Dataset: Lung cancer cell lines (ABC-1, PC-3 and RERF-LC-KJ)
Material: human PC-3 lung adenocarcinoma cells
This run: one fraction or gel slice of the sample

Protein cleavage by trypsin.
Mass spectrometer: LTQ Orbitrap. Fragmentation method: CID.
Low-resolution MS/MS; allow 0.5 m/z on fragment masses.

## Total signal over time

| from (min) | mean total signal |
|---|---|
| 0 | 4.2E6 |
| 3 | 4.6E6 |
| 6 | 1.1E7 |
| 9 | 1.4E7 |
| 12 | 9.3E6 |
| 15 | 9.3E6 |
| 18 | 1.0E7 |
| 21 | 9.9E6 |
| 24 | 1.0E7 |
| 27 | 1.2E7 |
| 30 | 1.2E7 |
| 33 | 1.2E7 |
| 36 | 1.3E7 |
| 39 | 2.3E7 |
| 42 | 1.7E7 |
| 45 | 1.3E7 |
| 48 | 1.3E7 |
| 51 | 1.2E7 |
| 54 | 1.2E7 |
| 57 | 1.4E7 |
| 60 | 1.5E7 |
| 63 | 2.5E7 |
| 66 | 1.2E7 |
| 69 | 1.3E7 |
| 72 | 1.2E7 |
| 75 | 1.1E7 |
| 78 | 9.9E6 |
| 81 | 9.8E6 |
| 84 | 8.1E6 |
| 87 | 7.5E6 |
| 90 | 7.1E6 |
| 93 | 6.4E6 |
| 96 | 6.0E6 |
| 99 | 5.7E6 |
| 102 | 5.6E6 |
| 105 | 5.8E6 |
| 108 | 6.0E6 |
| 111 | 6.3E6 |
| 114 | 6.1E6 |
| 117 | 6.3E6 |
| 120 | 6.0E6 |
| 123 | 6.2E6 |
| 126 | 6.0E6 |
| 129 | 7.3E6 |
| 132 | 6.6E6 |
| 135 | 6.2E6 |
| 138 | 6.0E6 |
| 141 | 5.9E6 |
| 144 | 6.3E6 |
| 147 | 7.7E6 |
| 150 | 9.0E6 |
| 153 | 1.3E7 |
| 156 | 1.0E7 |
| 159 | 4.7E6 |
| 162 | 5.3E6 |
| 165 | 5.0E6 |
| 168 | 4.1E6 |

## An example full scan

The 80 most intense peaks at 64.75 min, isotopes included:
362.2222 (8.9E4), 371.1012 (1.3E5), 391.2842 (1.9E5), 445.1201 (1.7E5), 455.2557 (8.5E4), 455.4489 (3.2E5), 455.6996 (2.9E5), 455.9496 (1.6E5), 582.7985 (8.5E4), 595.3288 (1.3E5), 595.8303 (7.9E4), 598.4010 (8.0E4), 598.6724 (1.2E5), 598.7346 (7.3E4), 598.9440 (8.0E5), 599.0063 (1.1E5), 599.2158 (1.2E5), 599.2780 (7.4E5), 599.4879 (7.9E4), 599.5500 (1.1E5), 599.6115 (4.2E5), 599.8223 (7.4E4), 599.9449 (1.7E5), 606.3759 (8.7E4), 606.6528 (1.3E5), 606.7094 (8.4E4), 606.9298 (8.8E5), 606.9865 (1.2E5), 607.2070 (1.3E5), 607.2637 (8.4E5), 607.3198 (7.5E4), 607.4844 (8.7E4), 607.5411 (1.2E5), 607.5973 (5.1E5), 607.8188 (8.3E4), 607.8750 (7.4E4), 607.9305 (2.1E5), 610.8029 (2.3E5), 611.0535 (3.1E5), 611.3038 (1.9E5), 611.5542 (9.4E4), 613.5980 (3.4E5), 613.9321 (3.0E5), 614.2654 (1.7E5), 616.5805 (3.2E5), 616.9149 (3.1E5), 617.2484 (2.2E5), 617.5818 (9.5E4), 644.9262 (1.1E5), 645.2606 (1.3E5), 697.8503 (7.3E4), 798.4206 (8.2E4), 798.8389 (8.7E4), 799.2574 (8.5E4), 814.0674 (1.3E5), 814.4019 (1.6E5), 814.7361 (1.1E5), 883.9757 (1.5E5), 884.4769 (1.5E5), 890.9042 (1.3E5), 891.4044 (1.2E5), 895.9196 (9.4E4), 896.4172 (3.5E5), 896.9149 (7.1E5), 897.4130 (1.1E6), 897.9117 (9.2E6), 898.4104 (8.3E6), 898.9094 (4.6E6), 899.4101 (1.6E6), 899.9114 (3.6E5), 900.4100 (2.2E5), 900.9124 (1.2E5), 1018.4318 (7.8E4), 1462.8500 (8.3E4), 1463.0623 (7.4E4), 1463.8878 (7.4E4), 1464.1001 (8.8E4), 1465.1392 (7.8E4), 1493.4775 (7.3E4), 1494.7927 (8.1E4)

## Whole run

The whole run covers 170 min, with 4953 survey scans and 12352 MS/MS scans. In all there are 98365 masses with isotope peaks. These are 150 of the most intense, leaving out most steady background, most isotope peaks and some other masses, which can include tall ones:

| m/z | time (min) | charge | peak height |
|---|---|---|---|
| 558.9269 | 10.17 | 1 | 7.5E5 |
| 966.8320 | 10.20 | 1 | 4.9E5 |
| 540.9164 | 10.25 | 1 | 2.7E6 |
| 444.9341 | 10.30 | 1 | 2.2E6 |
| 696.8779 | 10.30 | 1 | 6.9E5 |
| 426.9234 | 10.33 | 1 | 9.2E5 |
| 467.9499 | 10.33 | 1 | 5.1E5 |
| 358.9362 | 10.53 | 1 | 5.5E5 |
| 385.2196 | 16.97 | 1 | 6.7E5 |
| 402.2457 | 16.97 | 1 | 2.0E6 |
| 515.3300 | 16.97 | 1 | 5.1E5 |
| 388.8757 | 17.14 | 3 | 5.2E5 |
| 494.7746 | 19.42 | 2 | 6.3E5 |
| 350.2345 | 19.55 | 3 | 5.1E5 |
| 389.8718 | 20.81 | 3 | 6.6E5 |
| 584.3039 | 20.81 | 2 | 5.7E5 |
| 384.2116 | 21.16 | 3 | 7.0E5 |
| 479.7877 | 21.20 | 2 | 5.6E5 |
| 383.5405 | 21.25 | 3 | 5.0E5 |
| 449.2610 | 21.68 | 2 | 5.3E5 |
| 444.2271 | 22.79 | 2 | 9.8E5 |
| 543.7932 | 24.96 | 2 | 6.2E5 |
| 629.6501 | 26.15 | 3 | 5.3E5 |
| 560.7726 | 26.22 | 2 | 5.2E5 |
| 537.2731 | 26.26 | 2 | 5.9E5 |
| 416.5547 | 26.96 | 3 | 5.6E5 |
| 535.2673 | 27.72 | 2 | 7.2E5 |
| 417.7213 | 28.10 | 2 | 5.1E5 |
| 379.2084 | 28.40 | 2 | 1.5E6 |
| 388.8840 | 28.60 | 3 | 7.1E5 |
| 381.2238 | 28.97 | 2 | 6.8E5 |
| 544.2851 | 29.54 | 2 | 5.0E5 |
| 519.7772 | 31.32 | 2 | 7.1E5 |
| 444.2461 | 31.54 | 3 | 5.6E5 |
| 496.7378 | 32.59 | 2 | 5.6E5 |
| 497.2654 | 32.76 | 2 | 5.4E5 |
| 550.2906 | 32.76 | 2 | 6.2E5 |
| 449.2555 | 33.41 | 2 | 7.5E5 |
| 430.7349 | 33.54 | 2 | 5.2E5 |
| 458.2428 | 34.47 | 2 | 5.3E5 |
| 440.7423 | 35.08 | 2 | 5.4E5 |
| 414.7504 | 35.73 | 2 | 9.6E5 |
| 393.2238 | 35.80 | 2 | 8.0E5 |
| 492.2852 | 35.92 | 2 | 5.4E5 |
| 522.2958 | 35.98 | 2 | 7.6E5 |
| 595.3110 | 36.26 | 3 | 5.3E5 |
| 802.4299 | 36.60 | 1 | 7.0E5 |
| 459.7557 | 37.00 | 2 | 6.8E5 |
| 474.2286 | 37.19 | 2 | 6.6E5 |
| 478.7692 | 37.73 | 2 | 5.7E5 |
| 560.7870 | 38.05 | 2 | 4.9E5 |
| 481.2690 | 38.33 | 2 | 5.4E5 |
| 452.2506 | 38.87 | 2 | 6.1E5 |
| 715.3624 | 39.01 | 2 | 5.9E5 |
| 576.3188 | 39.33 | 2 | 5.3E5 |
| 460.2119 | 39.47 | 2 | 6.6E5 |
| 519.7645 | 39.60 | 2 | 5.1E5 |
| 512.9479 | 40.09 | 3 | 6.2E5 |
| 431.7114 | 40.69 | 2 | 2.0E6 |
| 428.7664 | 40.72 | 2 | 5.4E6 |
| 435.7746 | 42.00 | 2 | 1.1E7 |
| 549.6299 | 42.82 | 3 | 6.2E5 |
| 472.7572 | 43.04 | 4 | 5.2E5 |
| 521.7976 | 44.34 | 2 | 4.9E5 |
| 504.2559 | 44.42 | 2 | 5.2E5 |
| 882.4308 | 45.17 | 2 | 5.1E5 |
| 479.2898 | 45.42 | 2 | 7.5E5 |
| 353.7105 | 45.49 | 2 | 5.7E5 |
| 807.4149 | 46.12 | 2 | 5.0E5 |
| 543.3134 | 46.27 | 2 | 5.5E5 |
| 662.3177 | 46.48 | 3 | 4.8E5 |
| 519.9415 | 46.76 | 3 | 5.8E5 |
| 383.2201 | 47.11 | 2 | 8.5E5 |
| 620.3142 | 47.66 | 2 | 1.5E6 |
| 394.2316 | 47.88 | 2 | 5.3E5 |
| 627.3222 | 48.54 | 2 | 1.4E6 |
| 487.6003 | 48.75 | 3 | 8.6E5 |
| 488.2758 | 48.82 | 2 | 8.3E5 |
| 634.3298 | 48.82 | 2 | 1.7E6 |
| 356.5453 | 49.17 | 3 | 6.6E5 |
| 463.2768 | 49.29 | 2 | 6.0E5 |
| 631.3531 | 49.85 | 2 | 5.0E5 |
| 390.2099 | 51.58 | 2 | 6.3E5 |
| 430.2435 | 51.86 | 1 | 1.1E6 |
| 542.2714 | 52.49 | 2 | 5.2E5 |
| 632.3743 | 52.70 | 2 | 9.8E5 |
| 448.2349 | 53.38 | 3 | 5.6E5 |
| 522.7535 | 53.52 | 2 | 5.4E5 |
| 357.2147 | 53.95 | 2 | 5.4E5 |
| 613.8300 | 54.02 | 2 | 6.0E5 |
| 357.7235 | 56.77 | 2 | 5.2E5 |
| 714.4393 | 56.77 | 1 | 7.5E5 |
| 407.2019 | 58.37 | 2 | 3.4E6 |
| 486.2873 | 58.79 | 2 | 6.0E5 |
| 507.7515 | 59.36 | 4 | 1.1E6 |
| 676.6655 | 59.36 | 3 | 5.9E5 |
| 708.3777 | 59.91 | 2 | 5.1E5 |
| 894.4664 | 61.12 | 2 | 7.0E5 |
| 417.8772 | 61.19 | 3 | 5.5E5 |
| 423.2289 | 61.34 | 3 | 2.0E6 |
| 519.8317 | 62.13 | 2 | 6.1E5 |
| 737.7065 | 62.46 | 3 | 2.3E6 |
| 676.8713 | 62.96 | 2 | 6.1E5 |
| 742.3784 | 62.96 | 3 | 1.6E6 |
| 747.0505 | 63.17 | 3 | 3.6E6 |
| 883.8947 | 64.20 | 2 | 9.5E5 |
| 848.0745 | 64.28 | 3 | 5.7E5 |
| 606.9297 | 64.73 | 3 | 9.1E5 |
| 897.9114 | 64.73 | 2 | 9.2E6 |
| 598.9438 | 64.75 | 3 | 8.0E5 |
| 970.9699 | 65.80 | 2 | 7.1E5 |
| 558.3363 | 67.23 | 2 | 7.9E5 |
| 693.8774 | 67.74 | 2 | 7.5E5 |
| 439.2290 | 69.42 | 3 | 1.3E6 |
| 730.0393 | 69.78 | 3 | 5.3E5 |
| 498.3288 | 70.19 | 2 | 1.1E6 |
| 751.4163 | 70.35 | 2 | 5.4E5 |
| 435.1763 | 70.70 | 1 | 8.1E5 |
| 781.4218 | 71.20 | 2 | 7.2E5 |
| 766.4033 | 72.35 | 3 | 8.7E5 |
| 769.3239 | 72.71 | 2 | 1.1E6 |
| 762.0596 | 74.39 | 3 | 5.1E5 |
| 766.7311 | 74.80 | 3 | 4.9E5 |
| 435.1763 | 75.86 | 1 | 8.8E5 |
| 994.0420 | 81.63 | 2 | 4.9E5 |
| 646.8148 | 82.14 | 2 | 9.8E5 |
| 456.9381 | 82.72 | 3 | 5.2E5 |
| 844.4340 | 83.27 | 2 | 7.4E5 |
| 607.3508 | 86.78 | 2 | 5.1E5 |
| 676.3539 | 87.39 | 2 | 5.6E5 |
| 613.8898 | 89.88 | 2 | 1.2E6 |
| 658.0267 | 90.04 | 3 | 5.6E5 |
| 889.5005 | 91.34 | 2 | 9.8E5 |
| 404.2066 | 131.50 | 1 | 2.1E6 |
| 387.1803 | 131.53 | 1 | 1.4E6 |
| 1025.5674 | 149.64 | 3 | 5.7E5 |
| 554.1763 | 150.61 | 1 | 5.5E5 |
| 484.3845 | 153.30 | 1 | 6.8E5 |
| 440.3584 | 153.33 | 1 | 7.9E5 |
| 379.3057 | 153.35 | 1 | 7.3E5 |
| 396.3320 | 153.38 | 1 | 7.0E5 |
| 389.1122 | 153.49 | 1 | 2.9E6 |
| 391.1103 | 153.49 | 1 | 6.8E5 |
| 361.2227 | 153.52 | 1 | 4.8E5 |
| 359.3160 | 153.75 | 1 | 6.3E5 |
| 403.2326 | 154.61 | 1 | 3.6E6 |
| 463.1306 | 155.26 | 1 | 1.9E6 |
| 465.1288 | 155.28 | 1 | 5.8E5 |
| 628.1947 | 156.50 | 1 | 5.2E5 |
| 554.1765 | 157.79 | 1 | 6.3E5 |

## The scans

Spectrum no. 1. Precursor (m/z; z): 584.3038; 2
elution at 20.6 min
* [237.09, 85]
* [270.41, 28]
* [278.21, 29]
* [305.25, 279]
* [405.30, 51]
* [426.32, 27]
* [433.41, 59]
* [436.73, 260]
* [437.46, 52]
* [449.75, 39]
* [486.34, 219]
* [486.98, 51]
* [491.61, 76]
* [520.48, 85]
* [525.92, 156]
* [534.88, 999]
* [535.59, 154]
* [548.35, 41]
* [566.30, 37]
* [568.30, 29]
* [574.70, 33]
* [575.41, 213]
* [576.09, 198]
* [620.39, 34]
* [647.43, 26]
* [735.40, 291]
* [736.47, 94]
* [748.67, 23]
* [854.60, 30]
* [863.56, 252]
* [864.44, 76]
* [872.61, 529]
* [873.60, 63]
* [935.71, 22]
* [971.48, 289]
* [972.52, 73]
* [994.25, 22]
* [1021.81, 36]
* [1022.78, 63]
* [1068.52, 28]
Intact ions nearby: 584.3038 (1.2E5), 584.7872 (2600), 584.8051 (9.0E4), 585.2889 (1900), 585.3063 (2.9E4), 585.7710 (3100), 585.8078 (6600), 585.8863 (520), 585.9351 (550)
Annotated peaks:
305.25 → y3+ +ASK
620.39 → y6+ +VTD
735.40 → y7+ +D
872.61 → y8+ +H
436.73 → y8++
971.48 → y9+ +V
486.34 → y9++
1068.52 → y10+ +P
534.88 → y10++
433.41 → b4+
548.35 → b5+ +D
647.43 → b6+ +V
863.56 → b8+ +TD
854.60 → y8-H2O+
525.92 → y10-H2O++
278.21 → b3-H2O+
405.30 → a4+
575.41 → prec-H2O++
736.47 → y7+ M+1
864.44 → b8+ M+1
873.60 → y8+ M+1
972.52 → y9+ M+1
What it could be:
  VPVHDVTDASK	0.99
Source protein: Filamin-A (FLNA, P21333)

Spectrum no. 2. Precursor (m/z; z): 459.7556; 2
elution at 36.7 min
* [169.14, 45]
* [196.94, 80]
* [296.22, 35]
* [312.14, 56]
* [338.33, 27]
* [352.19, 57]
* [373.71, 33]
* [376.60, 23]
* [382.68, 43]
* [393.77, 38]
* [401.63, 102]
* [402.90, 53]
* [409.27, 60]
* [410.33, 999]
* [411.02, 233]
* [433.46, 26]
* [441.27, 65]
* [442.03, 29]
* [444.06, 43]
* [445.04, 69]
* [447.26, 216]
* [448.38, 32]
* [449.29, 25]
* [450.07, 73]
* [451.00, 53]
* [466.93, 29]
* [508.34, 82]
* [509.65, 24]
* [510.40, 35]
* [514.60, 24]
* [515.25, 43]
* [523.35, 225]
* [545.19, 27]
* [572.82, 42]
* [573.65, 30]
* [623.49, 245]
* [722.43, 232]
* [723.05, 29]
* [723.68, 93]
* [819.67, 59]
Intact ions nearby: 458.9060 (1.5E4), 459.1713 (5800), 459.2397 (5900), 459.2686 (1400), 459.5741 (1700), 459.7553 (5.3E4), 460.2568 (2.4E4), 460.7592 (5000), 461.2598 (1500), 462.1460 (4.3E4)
Annotated peaks:
338.33 → y2+ +YR
409.27 → y3+ +A
508.34 → y4+ +V
623.49 → y5+ +D
722.43 → y6+ +V
410.33 → y7++ +P
296.22 → b3+ +VPV
510.40 → b5+ +DV
169.14 → a2+
What it could be:
  VPVDVAYR	0.99
Source protein: Plectin (PLEC, Q15149) (or a close relative)

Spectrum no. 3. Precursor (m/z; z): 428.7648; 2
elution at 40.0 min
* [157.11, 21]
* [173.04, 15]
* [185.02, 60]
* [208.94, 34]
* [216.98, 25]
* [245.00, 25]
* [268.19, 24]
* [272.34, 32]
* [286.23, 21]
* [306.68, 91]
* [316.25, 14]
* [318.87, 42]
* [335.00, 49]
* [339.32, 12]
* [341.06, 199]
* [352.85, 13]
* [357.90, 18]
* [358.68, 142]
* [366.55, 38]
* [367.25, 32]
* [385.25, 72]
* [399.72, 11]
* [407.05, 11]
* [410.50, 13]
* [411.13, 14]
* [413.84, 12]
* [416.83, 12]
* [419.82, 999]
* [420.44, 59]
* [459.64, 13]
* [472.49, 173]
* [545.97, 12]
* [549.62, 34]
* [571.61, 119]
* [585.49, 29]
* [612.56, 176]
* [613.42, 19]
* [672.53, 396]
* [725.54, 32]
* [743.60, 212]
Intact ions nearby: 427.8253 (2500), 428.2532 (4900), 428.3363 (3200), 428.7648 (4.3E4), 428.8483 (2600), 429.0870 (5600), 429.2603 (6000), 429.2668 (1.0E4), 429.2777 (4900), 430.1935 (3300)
Annotated peaks:
272.34 → y2+ +PR
585.49 → b6+
157.11 → y1-H2O+
286.23 → a3+
472.49 → y4+ or b5+
419.82 → prec-H2O++
What it could be:
  VTIASLPR	0.35
Source protein: Inositol 1,4,5-triphosphate receptor associated 2 (IRAG2, Q12912), if the peptide is right

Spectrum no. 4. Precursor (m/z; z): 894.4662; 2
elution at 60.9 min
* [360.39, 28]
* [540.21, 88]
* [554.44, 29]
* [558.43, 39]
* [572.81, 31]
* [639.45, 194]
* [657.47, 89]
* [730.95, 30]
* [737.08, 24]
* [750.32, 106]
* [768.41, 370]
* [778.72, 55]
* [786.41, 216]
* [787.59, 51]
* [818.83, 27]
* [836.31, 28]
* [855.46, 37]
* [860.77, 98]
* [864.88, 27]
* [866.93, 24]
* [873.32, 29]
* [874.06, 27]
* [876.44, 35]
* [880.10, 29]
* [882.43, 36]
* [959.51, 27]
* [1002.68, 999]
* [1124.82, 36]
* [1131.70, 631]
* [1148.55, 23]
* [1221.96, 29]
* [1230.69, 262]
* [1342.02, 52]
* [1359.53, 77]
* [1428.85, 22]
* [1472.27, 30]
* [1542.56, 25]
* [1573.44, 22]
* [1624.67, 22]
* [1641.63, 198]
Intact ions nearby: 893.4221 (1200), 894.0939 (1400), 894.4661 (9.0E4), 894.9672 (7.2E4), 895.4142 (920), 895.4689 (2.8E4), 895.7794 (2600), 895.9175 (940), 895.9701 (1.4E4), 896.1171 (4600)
Annotated peaks:
360.39 → y3+ +NVK
1002.68 → y9+
1131.70 → y10+ +E
1230.69 → y11+ +V
1359.53 → y12+ +E
737.08 → y13++ +L
558.43 → b5+
657.47 → b6+ +V
786.41 → b7+ +E
1428.85 → b13+
1641.63 → b15+ +NV
540.21 → b5-H2O+
639.45 → b6-H2O+
768.41 → b7-H2O+
855.46 → a8+
What it could be:
  TITLEVEPSDTIENVK	0.99
Source protein: Ubiquitin-ribosomal protein eL40 fusion protein (UBA52, P62987) (or a close relative)

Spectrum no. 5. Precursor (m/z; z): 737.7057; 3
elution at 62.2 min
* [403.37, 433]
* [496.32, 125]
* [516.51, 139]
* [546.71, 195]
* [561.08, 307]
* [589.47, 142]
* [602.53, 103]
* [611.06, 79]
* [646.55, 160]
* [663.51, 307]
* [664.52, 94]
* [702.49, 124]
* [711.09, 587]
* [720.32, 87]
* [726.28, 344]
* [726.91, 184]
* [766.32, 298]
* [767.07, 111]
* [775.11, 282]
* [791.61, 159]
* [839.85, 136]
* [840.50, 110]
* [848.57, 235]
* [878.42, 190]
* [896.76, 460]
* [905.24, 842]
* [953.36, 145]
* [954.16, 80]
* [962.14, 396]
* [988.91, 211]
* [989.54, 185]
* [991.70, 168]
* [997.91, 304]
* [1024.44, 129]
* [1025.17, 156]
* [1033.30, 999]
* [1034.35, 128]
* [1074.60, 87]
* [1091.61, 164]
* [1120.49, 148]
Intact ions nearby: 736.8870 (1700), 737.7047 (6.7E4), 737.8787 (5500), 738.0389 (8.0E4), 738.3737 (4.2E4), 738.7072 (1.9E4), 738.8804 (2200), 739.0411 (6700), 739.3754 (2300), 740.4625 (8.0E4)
Annotated peaks:
403.37 → y4+
516.51 → y5+ +I
663.51 → y6+ +F
791.61 → y7+ +Q
1091.61 → y10+ +GNE
546.71 → y10++
611.06 → y11++ +E
878.42 → b8+
991.70 → b9+ +L
496.32 → b9++
1120.49 → b10+ +E
561.08 → b10++
589.47 → b11++ +G
711.09 → b13++ +NE
848.57 → b15++ +QF
905.24 → b16++ +I
962.14 → b17++ +N
997.91 → b18++ +A
1033.30 → b19++ +A
What it could be:
  LGEHNIDVLEGNEQFINAAK	0.99
Source protein: Trypsin (P00761, Sus scrofa), a common contaminant

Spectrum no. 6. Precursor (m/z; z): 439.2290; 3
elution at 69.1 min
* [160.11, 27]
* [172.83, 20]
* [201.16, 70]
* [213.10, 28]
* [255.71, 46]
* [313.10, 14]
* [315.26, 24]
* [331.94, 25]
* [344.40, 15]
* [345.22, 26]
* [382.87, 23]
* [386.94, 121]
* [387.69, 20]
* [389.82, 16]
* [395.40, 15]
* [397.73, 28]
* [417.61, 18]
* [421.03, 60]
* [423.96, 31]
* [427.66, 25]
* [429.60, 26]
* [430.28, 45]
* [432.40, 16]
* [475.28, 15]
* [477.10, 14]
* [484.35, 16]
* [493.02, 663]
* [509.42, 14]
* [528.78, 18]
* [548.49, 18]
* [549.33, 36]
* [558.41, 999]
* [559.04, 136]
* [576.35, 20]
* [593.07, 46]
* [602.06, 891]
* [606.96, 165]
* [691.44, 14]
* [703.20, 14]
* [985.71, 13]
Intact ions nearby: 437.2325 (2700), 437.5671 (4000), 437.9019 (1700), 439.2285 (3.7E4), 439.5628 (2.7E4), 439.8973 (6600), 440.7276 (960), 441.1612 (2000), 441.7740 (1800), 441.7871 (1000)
Annotated peaks:
386.94 → y6++
493.02 → y8++ +PD
558.41 → y9++ +M
602.06 → y10++ +S
201.16 → b2+ +IS
429.60 → b4+ +MP
691.44 → b6+ +DF
593.07 → y10-H2O++
What it could be:
  ISMPDFDLHLK	0.99
Source protein: Neuroblast differentiation-associated protein AHNAK (AHNAK, Q09666)

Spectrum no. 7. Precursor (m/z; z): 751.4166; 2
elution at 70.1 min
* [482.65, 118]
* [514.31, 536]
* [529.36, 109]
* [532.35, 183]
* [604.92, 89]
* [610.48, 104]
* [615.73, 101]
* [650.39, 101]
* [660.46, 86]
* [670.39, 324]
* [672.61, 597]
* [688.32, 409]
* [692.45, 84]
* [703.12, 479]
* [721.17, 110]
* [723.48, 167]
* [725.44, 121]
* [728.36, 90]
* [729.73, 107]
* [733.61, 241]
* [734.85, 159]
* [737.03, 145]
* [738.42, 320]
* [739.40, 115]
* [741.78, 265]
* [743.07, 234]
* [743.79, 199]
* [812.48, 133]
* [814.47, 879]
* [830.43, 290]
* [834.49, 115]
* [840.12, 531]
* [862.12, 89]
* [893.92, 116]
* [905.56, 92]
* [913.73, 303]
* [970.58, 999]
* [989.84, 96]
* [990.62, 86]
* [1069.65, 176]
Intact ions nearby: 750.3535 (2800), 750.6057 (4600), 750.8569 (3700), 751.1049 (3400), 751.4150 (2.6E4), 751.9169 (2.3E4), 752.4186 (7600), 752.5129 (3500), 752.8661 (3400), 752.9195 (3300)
Annotated peaks:
672.61 → y6+
814.47 → y8+ +AA
913.73 → y9+ +V
970.58 → y10+ +G
1069.65 → y11+ +V
532.35 → b5+
688.32 → b7+ +GV
830.43 → b9+ +AA
725.44 → y7-H2O+
514.31 → b5-H2O+
670.39 → b7-H2O+
812.48 → b9-H2O+
What it could be:
  SPFTVGVAAPLDLSK	0.90
Source protein: Filamin-B (FLNB, O75369)

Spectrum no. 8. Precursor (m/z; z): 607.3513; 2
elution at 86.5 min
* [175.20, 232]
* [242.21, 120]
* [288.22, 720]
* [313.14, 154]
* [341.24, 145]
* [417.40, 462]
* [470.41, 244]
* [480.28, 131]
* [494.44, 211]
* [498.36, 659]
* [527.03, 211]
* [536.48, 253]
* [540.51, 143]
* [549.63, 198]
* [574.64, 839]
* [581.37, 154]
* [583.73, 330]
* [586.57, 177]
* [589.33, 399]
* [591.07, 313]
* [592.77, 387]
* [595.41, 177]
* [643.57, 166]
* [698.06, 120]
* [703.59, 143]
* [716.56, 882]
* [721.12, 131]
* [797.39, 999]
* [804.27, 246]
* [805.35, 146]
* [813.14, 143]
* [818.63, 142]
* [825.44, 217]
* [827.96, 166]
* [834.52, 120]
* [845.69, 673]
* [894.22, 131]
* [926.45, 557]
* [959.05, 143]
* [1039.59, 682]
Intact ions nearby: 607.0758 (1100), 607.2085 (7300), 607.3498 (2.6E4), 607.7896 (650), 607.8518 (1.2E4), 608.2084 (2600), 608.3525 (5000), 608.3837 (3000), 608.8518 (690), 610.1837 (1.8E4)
Annotated peaks:
175.20 → y1+ +R
288.22 → y2+ +L
417.40 → y3+ +E
716.56 → y5+ +LW
845.69 → y6+ +E
536.48 → y8++ +LL
498.36 → b5+
797.39 → b7+ +LW
926.45 → b8+ +E
1039.59 → b9+ +L
341.24 → a4+
What it could be:
  AALLELWELR	0.99
Source protein: Spectrin alpha chain, non-erythrocytic 1 (SPTAN1, Q13813)

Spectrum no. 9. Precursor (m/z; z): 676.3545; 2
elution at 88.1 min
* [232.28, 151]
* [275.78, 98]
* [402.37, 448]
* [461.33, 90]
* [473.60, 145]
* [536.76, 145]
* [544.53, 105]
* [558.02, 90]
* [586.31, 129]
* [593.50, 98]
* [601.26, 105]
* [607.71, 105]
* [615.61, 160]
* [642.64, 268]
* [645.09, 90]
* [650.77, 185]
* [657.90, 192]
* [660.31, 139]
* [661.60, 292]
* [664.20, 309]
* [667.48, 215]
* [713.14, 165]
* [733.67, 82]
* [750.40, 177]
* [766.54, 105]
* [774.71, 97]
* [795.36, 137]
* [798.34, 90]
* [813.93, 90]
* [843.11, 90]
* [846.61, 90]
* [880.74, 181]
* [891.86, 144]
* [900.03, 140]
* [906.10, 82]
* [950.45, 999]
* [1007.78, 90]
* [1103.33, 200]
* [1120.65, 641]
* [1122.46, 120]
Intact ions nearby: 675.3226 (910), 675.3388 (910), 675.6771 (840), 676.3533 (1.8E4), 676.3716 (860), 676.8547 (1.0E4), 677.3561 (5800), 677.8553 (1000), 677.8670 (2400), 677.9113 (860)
Annotated peaks:
232.28 → y2+ +GR
402.37 → y4+ +GI
473.60 → y5+ +A
586.31 → y6+ +L
733.67 → y7+ +F
880.74 → y8+ +F
766.54 → b6+
950.45 → b8+ +LA
1120.65 → b10+ +GI
601.26 → b5-H2O+
667.48 → prec-H2O++
What it could be:
  DNLEFFLAGIGR	0.99
Source protein: Fatty acid synthase (FASN, P49327)

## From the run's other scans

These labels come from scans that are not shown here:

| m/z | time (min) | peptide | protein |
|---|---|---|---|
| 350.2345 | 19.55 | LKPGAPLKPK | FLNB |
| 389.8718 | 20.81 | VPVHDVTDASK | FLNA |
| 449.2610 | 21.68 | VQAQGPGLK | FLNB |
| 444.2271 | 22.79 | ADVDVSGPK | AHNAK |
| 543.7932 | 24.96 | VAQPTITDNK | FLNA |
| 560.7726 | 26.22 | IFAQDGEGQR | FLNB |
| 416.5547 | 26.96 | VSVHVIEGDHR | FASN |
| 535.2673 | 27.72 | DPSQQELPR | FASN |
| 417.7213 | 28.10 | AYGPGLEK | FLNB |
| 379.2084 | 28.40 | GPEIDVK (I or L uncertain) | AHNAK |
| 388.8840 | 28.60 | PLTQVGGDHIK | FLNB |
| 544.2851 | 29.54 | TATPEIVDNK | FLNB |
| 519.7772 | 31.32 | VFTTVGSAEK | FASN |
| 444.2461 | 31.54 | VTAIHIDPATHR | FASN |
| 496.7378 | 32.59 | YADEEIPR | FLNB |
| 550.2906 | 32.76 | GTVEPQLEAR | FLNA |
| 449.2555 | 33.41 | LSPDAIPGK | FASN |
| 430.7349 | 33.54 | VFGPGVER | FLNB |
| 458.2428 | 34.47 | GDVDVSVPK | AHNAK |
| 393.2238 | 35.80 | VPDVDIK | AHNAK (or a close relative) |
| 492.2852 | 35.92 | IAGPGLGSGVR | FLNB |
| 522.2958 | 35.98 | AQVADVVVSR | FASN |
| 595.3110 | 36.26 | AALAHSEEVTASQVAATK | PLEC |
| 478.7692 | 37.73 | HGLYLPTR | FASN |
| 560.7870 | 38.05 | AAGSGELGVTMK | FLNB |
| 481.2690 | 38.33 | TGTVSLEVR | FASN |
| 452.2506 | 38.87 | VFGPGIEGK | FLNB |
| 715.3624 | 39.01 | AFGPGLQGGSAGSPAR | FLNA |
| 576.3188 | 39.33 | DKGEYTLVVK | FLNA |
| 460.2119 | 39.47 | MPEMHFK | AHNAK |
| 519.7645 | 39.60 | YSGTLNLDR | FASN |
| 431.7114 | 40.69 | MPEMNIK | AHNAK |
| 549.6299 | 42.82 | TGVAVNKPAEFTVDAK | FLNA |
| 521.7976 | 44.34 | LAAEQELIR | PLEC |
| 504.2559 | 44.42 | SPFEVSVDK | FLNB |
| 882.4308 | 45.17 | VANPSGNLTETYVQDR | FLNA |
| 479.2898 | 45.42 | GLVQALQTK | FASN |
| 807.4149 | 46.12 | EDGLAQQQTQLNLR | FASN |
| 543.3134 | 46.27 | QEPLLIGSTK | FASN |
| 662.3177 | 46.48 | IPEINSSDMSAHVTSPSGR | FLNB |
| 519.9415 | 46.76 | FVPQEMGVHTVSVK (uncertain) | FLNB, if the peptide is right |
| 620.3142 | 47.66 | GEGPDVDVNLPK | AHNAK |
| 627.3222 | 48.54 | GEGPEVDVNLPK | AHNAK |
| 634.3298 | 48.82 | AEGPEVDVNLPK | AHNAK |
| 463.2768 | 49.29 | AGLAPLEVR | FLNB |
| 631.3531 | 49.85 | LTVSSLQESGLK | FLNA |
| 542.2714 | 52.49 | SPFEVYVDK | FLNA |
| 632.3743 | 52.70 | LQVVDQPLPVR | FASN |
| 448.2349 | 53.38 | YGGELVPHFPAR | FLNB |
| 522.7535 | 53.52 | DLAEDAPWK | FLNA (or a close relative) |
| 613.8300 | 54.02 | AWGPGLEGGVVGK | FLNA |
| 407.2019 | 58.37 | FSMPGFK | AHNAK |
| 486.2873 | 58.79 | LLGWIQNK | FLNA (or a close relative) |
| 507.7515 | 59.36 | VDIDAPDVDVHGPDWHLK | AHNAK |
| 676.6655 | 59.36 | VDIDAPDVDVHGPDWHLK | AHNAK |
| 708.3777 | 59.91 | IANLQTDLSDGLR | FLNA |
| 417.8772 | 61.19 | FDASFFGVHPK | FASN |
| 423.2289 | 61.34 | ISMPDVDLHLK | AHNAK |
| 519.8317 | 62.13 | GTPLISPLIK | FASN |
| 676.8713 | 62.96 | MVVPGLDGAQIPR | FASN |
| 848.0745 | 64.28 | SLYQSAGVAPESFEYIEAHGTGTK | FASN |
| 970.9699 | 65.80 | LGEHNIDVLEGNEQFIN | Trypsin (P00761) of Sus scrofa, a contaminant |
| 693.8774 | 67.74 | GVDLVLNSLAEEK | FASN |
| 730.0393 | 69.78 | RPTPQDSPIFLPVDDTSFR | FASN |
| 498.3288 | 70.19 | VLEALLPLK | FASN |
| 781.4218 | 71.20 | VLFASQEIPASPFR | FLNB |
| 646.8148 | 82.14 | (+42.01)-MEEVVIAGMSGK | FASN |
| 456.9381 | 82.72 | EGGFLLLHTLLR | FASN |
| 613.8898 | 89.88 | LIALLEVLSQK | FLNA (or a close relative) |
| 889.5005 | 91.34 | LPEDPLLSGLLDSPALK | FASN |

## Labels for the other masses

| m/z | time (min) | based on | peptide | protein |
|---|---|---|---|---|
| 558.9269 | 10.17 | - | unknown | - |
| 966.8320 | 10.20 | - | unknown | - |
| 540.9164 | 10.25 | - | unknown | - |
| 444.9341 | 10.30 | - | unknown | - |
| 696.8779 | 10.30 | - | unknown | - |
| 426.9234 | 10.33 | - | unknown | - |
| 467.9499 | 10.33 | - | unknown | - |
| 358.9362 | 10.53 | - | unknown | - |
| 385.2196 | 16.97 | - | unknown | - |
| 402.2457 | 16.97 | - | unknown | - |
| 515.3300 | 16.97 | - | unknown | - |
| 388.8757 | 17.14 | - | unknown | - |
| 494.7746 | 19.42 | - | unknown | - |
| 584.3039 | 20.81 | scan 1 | VPVHDVTDASK | FLNA |
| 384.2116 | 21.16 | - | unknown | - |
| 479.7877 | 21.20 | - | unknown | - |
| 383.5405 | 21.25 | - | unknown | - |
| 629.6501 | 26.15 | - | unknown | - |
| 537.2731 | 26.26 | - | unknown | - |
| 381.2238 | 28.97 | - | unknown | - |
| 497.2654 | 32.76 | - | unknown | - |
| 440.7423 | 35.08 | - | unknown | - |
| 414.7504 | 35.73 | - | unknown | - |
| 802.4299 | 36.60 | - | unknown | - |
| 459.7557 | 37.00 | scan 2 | VPVDVAYR | PLEC (or a close relative) |
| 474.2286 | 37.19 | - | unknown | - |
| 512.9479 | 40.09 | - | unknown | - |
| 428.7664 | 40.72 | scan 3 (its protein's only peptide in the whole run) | VTIASLPR (only a guess) | IRAG2, if the peptide is right (rests on one peptide) |
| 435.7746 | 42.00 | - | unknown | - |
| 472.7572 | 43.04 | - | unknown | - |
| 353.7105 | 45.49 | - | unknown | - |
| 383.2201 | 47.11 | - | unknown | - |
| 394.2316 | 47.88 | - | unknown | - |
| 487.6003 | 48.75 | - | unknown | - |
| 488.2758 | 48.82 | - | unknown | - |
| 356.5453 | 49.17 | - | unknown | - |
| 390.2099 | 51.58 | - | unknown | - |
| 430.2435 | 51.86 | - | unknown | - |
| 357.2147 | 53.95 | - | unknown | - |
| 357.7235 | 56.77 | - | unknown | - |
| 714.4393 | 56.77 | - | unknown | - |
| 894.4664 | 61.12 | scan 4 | TITLEVEPSDTIENVK | UBA52 (or a close relative) |
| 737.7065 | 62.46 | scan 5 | LGEHNIDVLEGNEQFINAAK | Trypsin (P00761) of Sus scrofa, a contaminant |
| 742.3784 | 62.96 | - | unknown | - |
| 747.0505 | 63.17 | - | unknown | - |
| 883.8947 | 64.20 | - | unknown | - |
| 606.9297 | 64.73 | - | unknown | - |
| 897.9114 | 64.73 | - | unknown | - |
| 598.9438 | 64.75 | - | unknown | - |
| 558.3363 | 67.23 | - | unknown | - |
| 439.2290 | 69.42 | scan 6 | ISMPDFDLHLK | AHNAK |
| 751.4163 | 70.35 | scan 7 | SPFTVGVAAPLDLSK | FLNB |
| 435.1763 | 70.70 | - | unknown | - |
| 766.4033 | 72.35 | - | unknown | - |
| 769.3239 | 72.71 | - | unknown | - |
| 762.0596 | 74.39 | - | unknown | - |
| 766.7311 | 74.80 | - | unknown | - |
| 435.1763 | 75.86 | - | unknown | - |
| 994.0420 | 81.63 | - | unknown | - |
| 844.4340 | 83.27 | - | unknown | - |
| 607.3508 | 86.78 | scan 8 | AALLELWELR | SPTAN1 |
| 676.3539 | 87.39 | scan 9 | DNLEFFLAGIGR | FASN |
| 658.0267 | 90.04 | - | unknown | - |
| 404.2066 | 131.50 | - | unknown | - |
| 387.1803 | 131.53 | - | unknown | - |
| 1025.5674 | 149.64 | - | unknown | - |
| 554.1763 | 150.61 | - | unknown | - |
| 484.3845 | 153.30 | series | likely an ethoxylated polymer, in a series 44.026 Da apart in neutral mass | - |
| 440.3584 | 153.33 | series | likely an ethoxylated polymer, in a series 44.026 Da apart in neutral mass | - |
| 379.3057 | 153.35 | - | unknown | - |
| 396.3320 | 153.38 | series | likely an ethoxylated polymer, in a series 44.026 Da apart in neutral mass | - |
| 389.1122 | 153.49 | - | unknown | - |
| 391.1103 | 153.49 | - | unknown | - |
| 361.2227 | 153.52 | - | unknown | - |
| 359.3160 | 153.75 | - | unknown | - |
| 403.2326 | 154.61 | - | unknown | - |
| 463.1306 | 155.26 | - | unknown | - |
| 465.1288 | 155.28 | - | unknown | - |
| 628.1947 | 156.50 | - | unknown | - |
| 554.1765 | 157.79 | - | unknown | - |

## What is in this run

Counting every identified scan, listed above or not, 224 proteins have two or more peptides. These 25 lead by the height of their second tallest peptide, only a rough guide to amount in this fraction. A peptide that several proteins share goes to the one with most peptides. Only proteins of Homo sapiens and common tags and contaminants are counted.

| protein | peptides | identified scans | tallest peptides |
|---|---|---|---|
| Trypsin (P00761, Sus scrofa), a common contaminant | 5 | 18 | 8.1E6 2.3E6 1.8E6 |
| Neuroblast differentiation-associated protein AHNAK (AHNAK, Q09666) | 186 | 231 | 3.4E6 2.1E6 2.0E6 |
| Fatty acid synthase (FASN, P49327) | 88 | 123 | 1.1E6 9.8E5 9.8E5 |
| Filamin-A (FLNA, P21333) | 86 | 119 | 1.2E6 8.7E5 6.6E5 |
| Filamin-B (FLNB, O75369) | 82 | 116 | 7.2E5 7.1E5 6.1E5 |
| Ubiquitin-ribosomal protein eL40 fusion protein (UBA52, P62987) (or a close relative) | 3 | 3 | 1.2E6 7.0E5 5.6E5 |
| Plectin (PLEC, Q15149) | 177 | 217 | 6.8E5 5.3E5 4.9E5 |
| Spectrin alpha chain, non-erythrocytic 1 (SPTAN1, Q13813) | 113 | 132 | 5.1E5 4.7E5 4.6E5 |
| Elongation factor 1-alpha 1 (EEF1A1, P68104) (or a close relative) | 6 | 8 | 7.0E5 4.3E5 3.4E5 |
| Neutral amino acid transporter B(0) (SLC1A5, Q15758) | 7 | 10 | 3.6E5 3.4E5 2.8E5 |
| Actin, cytoplasmic 2 (ACTG1, P63261) (or a close relative) | 10 | 11 | 3.6E5 3.0E5 2.2E5 |
| Solute carrier family 2, facilitated glucose transporter member 3 (SLC2A3, P11169) | 6 | 7 | 3.2E5 2.9E5 1.9E5 |
| Heat shock protein HSP 90-beta (HSP90AB1, P08238) | 21 | 24 | 2.8E5 2.7E5 2.4E5 |
| Spectrin beta chain, non-erythrocytic 1 (SPTBN1, Q01082) | 68 | 82 | 2.5E5 2.3E5 2.1E5 |
| Solute carrier family 25 member 3 (SLC25A3, Q00325) | 6 | 7 | 3.2E5 2.3E5 1.3E5 |
| Myosin-9 (MYH9, P35579) | 54 | 65 | 2.2E5 2.1E5 2.0E5 |
| Cytoplasmic dynein 1 heavy chain 1 (DYNC1H1, Q14204) | 106 | 115 | 2.0E5 1.9E5 1.7E5 |
| DNA-dependent protein kinase catalytic subunit (PRKDC, P78527) | 61 | 66 | 2.4E5 1.9E5 1.7E5 |
| Reticulon-4 (RTN4, Q9NQC3) | 8 | 9 | 2.5E5 1.9E5 5.3E4 |
| Epiplakin (EPPK1, P58107) | 46 | 50 | 2.1E5 1.8E5 1.5E5 |
| Multifunctional protein CAD (CAD, P27708) | 33 | 33 | 3.0E5 1.8E5 1.7E5 |
| Sodium/potassium-transporting ATPase subunit alpha-1 (ATP1A1, P05023) | 22 | 24 | 2.3E5 1.8E5 1.6E5 |
| Myoferlin (MYOF, Q9NZM1) | 38 | 40 | 1.8E5 1.5E5 1.0E5 |
| Eukaryotic translation initiation factor 4 gamma 1 (EIF4G1, Q04637) | 21 | 22 | 1.4E5 1.3E5 1.3E5 |
| Small ubiquitin-related modifier 2 (SUMO2, P61956) | 2 | 2 | 1.9E5 1.3E5 |